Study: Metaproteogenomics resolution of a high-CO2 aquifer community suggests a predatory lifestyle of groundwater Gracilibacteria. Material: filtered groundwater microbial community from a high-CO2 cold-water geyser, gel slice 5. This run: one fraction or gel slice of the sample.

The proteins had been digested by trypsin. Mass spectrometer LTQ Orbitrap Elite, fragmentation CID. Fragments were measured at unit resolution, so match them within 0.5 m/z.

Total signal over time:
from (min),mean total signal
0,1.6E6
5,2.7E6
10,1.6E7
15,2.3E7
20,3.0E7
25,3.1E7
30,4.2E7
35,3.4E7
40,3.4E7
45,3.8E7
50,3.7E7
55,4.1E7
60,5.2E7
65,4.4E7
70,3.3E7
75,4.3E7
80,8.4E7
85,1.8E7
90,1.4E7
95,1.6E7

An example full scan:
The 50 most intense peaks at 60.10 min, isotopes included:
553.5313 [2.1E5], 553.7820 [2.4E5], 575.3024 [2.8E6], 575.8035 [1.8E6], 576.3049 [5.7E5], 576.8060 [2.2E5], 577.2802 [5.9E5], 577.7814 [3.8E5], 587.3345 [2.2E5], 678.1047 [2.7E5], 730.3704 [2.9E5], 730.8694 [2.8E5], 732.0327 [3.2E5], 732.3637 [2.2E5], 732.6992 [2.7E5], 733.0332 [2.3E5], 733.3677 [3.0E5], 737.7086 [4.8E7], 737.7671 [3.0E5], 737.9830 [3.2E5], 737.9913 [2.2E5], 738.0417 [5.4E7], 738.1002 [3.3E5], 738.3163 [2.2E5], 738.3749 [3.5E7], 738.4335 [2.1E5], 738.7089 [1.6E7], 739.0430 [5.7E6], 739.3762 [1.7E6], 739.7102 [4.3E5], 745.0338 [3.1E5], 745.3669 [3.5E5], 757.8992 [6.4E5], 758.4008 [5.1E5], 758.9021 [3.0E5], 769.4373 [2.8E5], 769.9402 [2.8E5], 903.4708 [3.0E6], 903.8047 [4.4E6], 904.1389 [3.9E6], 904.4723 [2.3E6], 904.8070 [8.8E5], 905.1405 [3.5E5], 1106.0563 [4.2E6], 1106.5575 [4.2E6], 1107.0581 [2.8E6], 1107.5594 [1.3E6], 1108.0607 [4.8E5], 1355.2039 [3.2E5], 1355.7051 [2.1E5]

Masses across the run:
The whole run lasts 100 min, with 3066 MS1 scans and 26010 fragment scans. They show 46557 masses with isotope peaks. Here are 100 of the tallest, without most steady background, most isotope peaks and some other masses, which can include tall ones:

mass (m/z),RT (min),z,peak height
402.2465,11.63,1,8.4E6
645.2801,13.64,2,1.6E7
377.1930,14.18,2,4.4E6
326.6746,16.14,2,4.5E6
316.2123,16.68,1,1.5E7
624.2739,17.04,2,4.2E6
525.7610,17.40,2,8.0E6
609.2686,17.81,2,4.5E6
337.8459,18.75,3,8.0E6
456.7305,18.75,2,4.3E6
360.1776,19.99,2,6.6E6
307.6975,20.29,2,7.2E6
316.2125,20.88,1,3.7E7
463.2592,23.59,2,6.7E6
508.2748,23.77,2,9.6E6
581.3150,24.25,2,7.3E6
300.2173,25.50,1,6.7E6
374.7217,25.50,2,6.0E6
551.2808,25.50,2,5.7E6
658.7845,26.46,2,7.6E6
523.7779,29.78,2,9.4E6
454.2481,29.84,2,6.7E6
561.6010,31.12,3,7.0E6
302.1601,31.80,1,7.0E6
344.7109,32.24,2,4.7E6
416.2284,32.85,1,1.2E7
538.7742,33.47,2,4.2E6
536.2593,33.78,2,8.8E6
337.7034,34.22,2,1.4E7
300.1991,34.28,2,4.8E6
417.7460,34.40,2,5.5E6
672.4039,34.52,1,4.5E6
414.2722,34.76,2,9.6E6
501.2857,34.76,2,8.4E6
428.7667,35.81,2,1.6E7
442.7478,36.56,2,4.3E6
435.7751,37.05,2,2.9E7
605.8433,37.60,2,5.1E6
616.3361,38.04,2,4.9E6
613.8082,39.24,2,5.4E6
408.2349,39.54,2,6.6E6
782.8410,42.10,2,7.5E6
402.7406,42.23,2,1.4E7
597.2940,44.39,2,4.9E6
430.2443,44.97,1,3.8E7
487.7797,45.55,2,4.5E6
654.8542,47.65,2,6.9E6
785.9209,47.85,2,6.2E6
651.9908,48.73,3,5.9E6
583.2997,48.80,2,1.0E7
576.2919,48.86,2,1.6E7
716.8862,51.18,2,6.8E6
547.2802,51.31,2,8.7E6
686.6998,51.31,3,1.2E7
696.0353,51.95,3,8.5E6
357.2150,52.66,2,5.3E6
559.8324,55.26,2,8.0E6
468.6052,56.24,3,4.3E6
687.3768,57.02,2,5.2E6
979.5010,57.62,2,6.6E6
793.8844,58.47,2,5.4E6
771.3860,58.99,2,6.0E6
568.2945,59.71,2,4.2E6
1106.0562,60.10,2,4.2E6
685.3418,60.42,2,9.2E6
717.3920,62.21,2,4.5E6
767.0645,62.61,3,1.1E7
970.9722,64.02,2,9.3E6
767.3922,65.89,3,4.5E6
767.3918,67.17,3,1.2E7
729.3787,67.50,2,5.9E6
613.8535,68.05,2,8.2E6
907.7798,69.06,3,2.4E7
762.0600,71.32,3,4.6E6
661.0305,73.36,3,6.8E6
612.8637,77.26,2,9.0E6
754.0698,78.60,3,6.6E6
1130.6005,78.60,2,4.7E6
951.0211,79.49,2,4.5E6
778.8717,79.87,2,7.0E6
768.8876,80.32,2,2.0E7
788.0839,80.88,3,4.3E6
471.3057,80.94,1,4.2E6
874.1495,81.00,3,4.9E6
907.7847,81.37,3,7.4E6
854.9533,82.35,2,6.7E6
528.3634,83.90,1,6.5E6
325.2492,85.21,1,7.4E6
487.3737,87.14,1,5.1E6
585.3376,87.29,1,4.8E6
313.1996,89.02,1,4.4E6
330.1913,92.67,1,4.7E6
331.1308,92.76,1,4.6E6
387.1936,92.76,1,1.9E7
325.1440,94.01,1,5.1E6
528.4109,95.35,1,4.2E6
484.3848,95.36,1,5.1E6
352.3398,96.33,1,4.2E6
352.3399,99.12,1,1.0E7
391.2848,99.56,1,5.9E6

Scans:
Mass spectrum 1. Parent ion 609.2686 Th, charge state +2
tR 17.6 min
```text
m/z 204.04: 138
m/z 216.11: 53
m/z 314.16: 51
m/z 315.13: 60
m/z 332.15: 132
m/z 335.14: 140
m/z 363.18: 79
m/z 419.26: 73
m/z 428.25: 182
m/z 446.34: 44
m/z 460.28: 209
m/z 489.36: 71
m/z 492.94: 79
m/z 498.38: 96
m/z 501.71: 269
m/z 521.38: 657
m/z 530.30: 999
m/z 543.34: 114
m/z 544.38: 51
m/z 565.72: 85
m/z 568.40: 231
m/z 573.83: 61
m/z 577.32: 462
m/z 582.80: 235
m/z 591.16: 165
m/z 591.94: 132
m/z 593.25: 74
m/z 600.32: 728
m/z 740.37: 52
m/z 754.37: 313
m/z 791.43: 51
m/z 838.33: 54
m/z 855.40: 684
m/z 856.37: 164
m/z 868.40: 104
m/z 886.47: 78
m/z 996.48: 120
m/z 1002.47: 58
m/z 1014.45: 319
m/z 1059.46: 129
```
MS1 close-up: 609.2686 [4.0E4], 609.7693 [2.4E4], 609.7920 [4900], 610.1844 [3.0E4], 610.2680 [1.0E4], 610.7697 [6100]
Ranking:
  ASGYTM(+15.99)MGAQGK (75%)
  ASGYTMM(+15.99)GAQGK (20%)
The peaks do not settle the modification site.
Labelled peaks for the leading candidate:
204.04: y2
332.15: y3
460.28: y5
591.16: y6
1002.47: y9
501.71: y9²⁺
1059.46: y10
530.30: y10²⁺
573.83: y11²⁺
216.11: b3
886.47: b9
1014.45: b10
314.16: y3-H2O
315.13: y3-NH3
492.94: y9-H2O²⁺
521.38: y10-H2O²⁺
740.37: b7-H2O
868.40: b9-H2O
996.48: b10-H2O
600.32: prec-H2O²⁺

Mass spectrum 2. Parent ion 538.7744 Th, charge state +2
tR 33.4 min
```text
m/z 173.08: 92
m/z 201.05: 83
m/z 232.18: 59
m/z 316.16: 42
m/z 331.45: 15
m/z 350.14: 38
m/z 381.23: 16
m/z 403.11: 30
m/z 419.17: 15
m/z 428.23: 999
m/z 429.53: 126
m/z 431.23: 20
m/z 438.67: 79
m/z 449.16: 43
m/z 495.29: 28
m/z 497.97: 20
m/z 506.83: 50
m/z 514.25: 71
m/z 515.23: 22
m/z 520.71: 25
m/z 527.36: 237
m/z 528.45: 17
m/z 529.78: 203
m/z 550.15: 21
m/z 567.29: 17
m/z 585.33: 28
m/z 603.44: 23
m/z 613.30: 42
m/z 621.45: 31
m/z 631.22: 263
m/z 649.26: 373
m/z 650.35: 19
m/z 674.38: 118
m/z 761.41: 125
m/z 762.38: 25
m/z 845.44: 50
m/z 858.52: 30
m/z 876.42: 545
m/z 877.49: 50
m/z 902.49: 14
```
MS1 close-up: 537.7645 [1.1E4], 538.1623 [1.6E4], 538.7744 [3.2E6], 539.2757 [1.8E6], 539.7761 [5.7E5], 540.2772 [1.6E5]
Ranking:
  SIDSM(+15.99)VPVGR (99%)
Labelled peaks:
232.18: y2
428.23: y4
527.36: y5
674.38: y6
761.41: y7
876.42: y8
438.67: y8²⁺
495.29: y9²⁺
201.05: b2
316.16: b3
403.11: b4
550.15: b5
649.26: b6
845.44: b8
902.49: b9
858.52: y8-H2O
631.22: b6-H2O
173.08: a2
529.78: prec-H2O²⁺
528.45: y5 13C
650.35: b6 13C
762.38: y7 13C
877.49: y8 13C

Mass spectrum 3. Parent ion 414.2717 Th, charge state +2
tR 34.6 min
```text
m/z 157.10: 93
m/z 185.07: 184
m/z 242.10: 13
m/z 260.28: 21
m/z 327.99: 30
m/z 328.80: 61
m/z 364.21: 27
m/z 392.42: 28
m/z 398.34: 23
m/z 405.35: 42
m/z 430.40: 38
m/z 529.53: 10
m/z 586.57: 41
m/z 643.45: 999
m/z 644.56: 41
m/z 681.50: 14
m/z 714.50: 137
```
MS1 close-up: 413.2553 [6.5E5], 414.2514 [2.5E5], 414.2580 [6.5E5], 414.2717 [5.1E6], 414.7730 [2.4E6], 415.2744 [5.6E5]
Ranking:
  LAGGVAVIK (99%)
Labelled peaks:
260.28: y2
430.40: y4
529.53: y5
586.57: y6
643.45: y7
714.50: y8
185.07: b2
398.34: b5
681.50: b8
157.10: a2
405.35: prec-H2O²⁺
644.56: y7 13C

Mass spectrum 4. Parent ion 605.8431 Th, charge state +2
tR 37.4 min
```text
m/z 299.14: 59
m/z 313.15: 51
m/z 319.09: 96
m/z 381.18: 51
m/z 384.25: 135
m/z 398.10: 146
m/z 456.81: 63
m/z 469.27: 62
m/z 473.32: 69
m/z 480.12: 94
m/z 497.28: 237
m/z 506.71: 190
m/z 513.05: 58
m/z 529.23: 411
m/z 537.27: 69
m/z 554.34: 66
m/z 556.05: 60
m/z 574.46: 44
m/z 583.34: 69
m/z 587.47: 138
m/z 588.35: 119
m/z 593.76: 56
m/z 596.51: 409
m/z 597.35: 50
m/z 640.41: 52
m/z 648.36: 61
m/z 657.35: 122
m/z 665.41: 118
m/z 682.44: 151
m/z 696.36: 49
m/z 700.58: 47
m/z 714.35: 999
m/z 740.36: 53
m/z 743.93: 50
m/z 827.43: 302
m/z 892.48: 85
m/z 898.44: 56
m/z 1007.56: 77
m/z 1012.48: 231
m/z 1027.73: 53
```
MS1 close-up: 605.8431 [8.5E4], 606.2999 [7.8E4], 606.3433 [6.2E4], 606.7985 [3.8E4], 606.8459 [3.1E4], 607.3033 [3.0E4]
Ranking:
  VVNALGQPIDGK (99%)
Labelled peaks:
319.09: y3
529.23: y5
657.35: y6
714.35: y7
827.43: y8
898.44: y9
1012.48: y10
506.71: y10²⁺
313.15: b3
384.25: b4
497.28: b5
554.34: b6
682.44: b7
892.48: b9
1007.56: b10
640.41: y6-NH3
696.36: y7-H2O
480.12: b5-NH3
537.27: b6-NH3
665.41: b7-NH3
469.27: a5
596.51: prec-H2O²⁺

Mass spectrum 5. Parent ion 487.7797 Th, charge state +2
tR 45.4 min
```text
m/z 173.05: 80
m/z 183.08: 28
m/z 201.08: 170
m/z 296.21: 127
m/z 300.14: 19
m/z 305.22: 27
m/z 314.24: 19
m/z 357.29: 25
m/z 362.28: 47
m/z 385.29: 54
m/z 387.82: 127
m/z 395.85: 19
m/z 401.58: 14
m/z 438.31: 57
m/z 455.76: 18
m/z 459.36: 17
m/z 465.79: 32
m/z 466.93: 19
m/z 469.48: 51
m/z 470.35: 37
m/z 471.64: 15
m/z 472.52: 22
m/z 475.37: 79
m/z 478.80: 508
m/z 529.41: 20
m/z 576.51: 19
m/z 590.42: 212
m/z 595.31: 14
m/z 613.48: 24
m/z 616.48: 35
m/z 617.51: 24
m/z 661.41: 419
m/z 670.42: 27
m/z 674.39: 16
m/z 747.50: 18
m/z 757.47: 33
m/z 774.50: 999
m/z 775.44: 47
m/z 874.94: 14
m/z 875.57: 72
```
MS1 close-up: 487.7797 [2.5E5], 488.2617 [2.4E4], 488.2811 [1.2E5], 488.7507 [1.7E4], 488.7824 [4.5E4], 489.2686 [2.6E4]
Ranking:
  VTLADLGSAK (99%)
Labelled peaks:
305.22: y3
362.28: y4
475.37: y5
590.42: y6
661.41: y7
774.50: y8
387.82: y8²⁺
875.57: y9
438.31: y9²⁺
201.08: b2
314.24: b3
385.29: b4
613.48: b6
670.42: b7
183.08: b2-H2O
296.21: b3-H2O
173.05: a2
357.29: a4
478.80: prec-H2O²⁺
775.44: y8 13C

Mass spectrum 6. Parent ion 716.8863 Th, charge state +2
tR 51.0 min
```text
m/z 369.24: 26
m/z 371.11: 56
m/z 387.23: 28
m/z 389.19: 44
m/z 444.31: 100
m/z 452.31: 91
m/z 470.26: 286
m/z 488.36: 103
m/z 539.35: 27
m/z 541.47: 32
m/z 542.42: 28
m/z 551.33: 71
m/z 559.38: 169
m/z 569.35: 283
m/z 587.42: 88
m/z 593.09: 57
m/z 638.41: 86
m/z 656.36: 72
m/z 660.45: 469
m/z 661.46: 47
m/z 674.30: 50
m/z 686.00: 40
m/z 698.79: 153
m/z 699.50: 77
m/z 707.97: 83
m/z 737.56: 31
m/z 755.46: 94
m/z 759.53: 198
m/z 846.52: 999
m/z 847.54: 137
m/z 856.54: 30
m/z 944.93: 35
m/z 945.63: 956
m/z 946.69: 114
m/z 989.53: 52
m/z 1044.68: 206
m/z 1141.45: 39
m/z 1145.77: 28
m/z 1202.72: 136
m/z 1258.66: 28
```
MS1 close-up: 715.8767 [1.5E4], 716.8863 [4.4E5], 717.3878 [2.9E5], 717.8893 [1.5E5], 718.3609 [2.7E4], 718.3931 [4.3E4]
Ranking:
  TEGTVVSVTDGIVR (99%)
Labelled peaks:
387.23: y3
444.31: y4
559.38: y5
660.45: y6
759.53: y7
846.52: y8
945.63: y9
1044.68: y10
1145.77: y11
1202.72: y12
389.19: b4
488.36: b5
587.42: b6
674.30: b7
989.53: b10
1258.66: b13
369.24: y3-H2O
541.47: y5-H2O
593.09: y12-H2O²⁺
470.26: b5-H2O
569.35: b6-H2O
656.36: b7-H2O
755.46: b8-H2O
856.54: b9-H2O
707.97: prec-H2O²⁺
661.46: y6 13C
847.54: y8 13C
946.69: y9 13C

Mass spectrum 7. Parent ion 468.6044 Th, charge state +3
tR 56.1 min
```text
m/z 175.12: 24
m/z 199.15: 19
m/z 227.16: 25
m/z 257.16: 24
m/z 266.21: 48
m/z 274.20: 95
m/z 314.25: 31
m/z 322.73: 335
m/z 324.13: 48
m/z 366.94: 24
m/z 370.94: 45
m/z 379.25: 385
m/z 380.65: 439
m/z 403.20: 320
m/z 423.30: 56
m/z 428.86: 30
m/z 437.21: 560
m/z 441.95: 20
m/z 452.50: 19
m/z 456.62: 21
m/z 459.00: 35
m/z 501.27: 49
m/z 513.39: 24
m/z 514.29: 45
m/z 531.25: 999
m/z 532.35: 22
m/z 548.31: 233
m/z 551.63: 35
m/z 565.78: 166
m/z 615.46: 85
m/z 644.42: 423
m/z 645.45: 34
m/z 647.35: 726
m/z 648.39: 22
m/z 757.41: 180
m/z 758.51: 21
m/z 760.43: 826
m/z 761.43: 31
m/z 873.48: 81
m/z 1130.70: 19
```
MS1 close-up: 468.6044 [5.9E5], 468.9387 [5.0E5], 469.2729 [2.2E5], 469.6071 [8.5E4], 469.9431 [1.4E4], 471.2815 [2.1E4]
Ranking:
  RYDIVLIQEVR (99%)
Labelled peaks:
175.12: y1
274.20: y2
403.20: y3
531.25: y4
266.21: y4²⁺
644.42: y5
322.73: y5²⁺
757.41: y6
379.25: y6²⁺
548.31: b4
647.35: b5
324.13: b5²⁺
760.43: b6
380.65: b6²⁺
873.48: b7
437.21: b7²⁺
501.27: b8²⁺
1130.70: b9
565.78: b9²⁺
257.16: y2-NH3
513.39: y4-H2O
514.29: y4-NH3
615.46: b10²⁺ or y10-H2O²⁺
532.35: y4 13C
645.45: y5 13C
648.39: b5 13C
758.51: y6 13C
761.43: b6 13C

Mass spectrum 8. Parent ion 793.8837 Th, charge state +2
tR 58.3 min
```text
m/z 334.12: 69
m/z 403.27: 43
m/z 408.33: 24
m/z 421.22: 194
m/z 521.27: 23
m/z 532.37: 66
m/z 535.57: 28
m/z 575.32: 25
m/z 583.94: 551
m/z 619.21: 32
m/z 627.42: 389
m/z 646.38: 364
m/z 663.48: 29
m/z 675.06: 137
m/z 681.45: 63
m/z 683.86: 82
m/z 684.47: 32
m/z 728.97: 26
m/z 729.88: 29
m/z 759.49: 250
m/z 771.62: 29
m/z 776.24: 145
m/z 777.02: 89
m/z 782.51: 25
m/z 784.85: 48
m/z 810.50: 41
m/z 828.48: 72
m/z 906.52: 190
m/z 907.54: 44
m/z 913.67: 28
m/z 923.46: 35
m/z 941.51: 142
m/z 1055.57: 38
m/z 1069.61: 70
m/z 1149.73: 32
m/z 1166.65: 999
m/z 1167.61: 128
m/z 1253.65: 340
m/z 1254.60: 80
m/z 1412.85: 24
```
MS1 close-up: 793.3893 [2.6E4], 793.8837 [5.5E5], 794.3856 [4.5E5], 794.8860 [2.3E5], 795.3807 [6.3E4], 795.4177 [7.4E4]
Ranking:
  GYLSPYFINNQDR (99%)
Labelled peaks:
532.37: y4
646.38: y5
759.49: y6
906.52: y7
1069.61: y8
535.57: y8²⁺
1166.65: y9
583.94: y9²⁺
1253.65: y10
627.42: y10²⁺
683.86: y11²⁺
334.12: b3
421.22: b4
681.45: b6
828.48: b7
941.51: b8
1055.57: b9
1412.85: b12
1149.73: y9-NH3
675.06: y11-H2O²⁺
403.27: b4-H2O
663.48: b6-H2O
810.50: b7-H2O
923.46: b8-H2O
907.54: y7 13C
1167.61: y9 13C
1254.60: y10 13C

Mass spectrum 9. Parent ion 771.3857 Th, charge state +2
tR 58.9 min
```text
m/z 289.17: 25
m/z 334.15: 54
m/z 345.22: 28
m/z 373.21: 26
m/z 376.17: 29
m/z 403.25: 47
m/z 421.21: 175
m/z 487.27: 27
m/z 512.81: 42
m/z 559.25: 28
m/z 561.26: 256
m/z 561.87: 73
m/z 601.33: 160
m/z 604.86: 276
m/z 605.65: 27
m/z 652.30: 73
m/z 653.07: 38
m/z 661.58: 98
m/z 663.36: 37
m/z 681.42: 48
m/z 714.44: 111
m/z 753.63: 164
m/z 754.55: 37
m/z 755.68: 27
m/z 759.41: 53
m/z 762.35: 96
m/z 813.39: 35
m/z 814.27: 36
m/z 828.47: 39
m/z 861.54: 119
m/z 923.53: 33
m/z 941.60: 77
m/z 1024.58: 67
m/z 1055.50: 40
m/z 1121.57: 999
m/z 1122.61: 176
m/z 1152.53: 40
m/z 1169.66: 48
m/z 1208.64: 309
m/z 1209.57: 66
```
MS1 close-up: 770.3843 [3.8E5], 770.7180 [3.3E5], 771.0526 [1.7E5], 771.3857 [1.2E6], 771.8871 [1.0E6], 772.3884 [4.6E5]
Ranking:
  GYLSPYFINNPEK (99%)
Labelled peaks:
373.21: y3
487.27: y4
601.33: y5
714.44: y6
861.54: y7
1024.58: y8
512.81: y8²⁺
1121.57: y9
561.26: y9²⁺
1208.64: y10
604.86: y10²⁺
661.58: y11²⁺
334.15: b3
421.21: b4
681.42: b6
828.47: b7
941.60: b8
1055.50: b9
1169.66: b10
403.25: b4-H2O
663.36: b6-H2O
923.53: b8-H2O
1152.53: b10-NH3
762.35: prec-H2O²⁺
1122.61: y9 13C
1209.57: y10 13C

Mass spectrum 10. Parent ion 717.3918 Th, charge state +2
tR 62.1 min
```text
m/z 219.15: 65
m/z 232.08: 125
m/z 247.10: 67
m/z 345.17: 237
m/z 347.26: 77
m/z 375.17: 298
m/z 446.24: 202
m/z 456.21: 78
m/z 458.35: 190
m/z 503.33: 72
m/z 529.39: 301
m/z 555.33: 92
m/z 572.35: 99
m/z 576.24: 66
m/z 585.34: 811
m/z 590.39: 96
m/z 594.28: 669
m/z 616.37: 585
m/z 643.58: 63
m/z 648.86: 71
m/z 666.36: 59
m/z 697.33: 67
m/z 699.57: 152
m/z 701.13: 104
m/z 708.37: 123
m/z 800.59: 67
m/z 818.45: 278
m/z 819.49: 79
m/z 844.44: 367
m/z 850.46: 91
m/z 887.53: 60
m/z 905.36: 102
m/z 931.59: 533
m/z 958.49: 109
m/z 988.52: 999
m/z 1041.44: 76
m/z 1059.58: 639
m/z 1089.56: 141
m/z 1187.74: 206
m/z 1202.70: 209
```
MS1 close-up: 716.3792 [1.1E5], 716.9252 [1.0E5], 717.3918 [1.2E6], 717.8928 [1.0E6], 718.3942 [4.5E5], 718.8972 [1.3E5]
Ranking:
  FVQAGSEVSALLGR (99%)
Labelled peaks:
232.08: y2
345.17: y3
458.35: y4
529.39: y5
616.37: y6
844.44: y8
931.59: y9
988.52: y10
1059.58: y11
1187.74: y12
594.28: y12²⁺
247.10: b2
375.17: b3
446.24: b4
503.33: b5
590.39: b6
818.45: b8
905.36: b9
1089.56: b11
1202.70: b12
697.33: y7-H2O
1041.44: y11-H2O
585.34: y12-H2O²⁺
572.35: b6-H2O
800.59: b8-H2O
887.53: b9-H2O
958.49: b10-H2O
219.15: a2
347.26: a3
708.37: prec-H2O²⁺
819.49: b8 13C

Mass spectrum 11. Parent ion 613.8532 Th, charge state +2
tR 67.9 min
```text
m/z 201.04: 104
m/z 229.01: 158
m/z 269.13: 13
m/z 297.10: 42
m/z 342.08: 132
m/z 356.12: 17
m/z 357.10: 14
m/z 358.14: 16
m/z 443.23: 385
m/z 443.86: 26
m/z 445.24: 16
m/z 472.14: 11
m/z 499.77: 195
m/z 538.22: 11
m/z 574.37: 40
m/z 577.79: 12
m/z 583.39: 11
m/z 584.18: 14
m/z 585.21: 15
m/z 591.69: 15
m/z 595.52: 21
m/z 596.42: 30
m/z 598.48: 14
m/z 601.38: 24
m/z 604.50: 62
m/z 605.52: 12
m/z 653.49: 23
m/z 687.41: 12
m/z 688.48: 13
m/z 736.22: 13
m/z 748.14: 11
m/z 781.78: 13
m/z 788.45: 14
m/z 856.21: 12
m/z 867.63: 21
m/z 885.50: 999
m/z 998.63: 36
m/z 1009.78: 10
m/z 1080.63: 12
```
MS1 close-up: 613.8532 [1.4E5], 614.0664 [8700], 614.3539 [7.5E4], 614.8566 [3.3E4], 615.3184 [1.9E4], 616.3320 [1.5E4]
Ranking:
  DLLPTLEQVAK (99%)
Labelled peaks:
445.24: y4
574.37: y5
885.50: y8
443.23: y8²⁺
998.63: y9
499.77: y9²⁺
229.01: b2
342.08: b3
653.49: b6
1080.63: b10
867.63: y8-H2O
201.04: a2 or y2-NH3

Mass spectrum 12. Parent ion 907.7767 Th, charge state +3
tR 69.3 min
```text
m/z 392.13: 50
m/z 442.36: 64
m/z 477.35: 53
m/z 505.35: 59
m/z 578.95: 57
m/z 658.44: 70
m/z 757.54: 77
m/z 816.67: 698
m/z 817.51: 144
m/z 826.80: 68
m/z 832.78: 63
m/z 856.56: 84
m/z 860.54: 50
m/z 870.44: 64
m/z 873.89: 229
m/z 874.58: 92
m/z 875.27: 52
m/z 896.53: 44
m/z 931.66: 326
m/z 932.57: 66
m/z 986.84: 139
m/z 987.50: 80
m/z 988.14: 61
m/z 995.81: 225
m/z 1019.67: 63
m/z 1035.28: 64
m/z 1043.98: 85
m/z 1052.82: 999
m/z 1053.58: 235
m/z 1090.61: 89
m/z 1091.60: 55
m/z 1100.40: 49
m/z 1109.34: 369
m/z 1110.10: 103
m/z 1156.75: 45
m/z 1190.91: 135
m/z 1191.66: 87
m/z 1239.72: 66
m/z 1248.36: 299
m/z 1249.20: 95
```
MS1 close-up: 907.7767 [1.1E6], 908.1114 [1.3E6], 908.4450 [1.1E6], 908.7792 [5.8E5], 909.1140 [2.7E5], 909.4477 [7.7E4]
Ranking:
  LLDYLNQDDPNTYHYVVSEPLGR (99%)
Labelled peaks:
442.36: y4
658.44: y6
757.54: y7
856.56: y8
1019.67: y9
1156.75: y10
578.95: y10²⁺
816.67: y14²⁺
873.89: y15²⁺
931.66: y16²⁺
995.81: y17²⁺
1052.82: y18²⁺
1109.34: y19²⁺
1190.91: y20²⁺
1248.36: y21²⁺
870.44: y22³⁺
505.35: b4
860.54: b7
1090.61: b9
477.35: a4
1043.98: y18-H2O²⁺ or y18-NH3²⁺
1091.60: b9 13C

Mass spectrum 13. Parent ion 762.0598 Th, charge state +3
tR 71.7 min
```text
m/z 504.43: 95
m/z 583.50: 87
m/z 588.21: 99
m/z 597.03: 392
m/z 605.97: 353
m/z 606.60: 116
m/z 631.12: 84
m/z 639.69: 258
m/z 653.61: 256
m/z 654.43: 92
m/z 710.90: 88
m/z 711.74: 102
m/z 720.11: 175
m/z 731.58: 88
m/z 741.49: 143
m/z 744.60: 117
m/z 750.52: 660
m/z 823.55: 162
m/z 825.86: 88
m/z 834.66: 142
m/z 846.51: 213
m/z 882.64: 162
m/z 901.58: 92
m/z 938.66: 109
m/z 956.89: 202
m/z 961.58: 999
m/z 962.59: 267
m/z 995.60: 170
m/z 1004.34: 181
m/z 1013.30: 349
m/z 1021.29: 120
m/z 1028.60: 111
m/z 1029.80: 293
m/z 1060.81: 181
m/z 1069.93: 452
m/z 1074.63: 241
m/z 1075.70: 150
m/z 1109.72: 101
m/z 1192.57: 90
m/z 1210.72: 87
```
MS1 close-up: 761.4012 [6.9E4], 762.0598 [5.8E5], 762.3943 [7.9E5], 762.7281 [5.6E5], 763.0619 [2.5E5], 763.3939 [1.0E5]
Ranking:
  IITHPNFN(+0.98)GNTLDNDIMLIK (90%)
Labelled peaks:
504.43: y4
846.51: y7
961.58: y8
1074.63: y9
731.58: y13²⁺
1029.80: y18²⁺
823.55: b7
938.66: b8
995.60: b9
1109.72: b10
1210.72: b11
605.97: b11²⁺
720.11: b13²⁺
834.66: b15²⁺
1013.30: b18²⁺
1069.93: b19²⁺
597.03: b11-H2O²⁺
710.90: b13-H2O²⁺
1060.81: b19-H2O²⁺
962.59: y8 13C
1075.70: y9 13C

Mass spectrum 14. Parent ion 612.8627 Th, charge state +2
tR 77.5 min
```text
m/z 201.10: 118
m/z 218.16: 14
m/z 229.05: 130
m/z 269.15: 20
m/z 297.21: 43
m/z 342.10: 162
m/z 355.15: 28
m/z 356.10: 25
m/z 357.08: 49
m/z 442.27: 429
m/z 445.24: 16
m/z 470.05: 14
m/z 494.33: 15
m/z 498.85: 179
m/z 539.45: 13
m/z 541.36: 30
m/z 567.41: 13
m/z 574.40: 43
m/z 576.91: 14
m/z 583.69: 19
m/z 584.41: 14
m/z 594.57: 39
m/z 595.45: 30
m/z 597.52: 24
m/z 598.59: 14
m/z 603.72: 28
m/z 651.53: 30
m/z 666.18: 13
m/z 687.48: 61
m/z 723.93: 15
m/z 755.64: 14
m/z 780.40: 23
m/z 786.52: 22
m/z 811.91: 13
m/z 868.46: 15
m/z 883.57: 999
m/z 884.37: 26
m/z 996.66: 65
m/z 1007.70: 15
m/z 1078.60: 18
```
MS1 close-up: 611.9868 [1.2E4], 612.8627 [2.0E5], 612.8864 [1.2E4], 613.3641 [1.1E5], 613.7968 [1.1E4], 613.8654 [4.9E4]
Ranking:
  DLLPVLEQVAK (99%)
Labelled peaks:
218.16: y2
574.40: y5
687.48: y6
786.52: y7
883.57: y8
442.27: y8²⁺
996.66: y9
498.85: y9²⁺
229.05: b2
342.10: b3
651.53: b6
780.40: b7
201.10: a2 or y2-NH3
884.37: y8 13C

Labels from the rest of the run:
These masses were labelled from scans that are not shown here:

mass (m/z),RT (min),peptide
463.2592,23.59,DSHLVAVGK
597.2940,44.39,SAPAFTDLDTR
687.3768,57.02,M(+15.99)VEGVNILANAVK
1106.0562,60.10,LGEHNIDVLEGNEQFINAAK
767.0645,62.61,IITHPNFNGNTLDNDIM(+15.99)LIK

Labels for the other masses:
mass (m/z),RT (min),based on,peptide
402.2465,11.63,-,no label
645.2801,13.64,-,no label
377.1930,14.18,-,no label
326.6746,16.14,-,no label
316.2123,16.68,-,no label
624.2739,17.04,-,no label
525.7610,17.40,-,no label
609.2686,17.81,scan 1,ASGYTM(+15.99)MGAQGK (site uncertain)
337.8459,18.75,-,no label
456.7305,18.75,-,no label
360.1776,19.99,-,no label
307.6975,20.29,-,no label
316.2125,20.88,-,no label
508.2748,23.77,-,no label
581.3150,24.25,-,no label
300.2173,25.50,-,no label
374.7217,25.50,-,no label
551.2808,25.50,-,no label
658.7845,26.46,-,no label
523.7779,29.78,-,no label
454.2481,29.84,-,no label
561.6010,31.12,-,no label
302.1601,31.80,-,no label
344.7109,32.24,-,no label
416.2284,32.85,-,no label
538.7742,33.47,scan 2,SIDSM(+15.99)VPVGR
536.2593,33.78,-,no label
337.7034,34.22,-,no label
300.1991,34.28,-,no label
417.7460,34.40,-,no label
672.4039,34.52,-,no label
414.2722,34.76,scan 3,LAGGVAVIK
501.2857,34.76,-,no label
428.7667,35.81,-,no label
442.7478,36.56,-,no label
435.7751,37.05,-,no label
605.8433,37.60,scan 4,VVNALGQPIDGK
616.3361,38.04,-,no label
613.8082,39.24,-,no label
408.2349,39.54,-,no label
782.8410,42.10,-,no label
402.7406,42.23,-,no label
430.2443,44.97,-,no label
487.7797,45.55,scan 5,VTLADLGSAK
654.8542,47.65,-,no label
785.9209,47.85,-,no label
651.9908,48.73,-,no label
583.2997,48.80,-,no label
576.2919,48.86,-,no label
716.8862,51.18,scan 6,TEGTVVSVTDGIVR
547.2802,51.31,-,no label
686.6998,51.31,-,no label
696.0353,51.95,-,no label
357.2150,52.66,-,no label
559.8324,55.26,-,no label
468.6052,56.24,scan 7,RYDIVLIQEVR
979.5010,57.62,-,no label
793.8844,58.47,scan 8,GYLSPYFINNQDR
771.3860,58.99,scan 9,GYLSPYFINNPEK
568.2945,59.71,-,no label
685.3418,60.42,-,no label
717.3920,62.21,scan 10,FVQAGSEVSALLGR
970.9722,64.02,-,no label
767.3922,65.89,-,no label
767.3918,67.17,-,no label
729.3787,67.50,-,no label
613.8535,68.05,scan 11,DLLPTLEQVAK
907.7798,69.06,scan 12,LLDYLNQDDPNTYHYVVSEPLGR
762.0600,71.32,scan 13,IITHPNFN(+0.98)GNTLDNDIMLIK
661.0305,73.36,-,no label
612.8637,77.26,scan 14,DLLPVLEQVAK
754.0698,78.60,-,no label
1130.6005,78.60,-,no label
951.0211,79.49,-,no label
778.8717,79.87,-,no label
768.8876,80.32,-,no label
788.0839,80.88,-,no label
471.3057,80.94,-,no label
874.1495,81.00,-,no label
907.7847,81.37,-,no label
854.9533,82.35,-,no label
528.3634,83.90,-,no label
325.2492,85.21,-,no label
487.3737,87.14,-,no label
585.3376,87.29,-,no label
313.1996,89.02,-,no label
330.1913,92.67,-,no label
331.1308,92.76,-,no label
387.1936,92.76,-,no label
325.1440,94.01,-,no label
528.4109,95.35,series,"likely a PEG-type polymer or detergent, one of a series with steps of C2H4O"
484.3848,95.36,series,"likely a PEG-type polymer or detergent, one of a series with steps of C2H4O"
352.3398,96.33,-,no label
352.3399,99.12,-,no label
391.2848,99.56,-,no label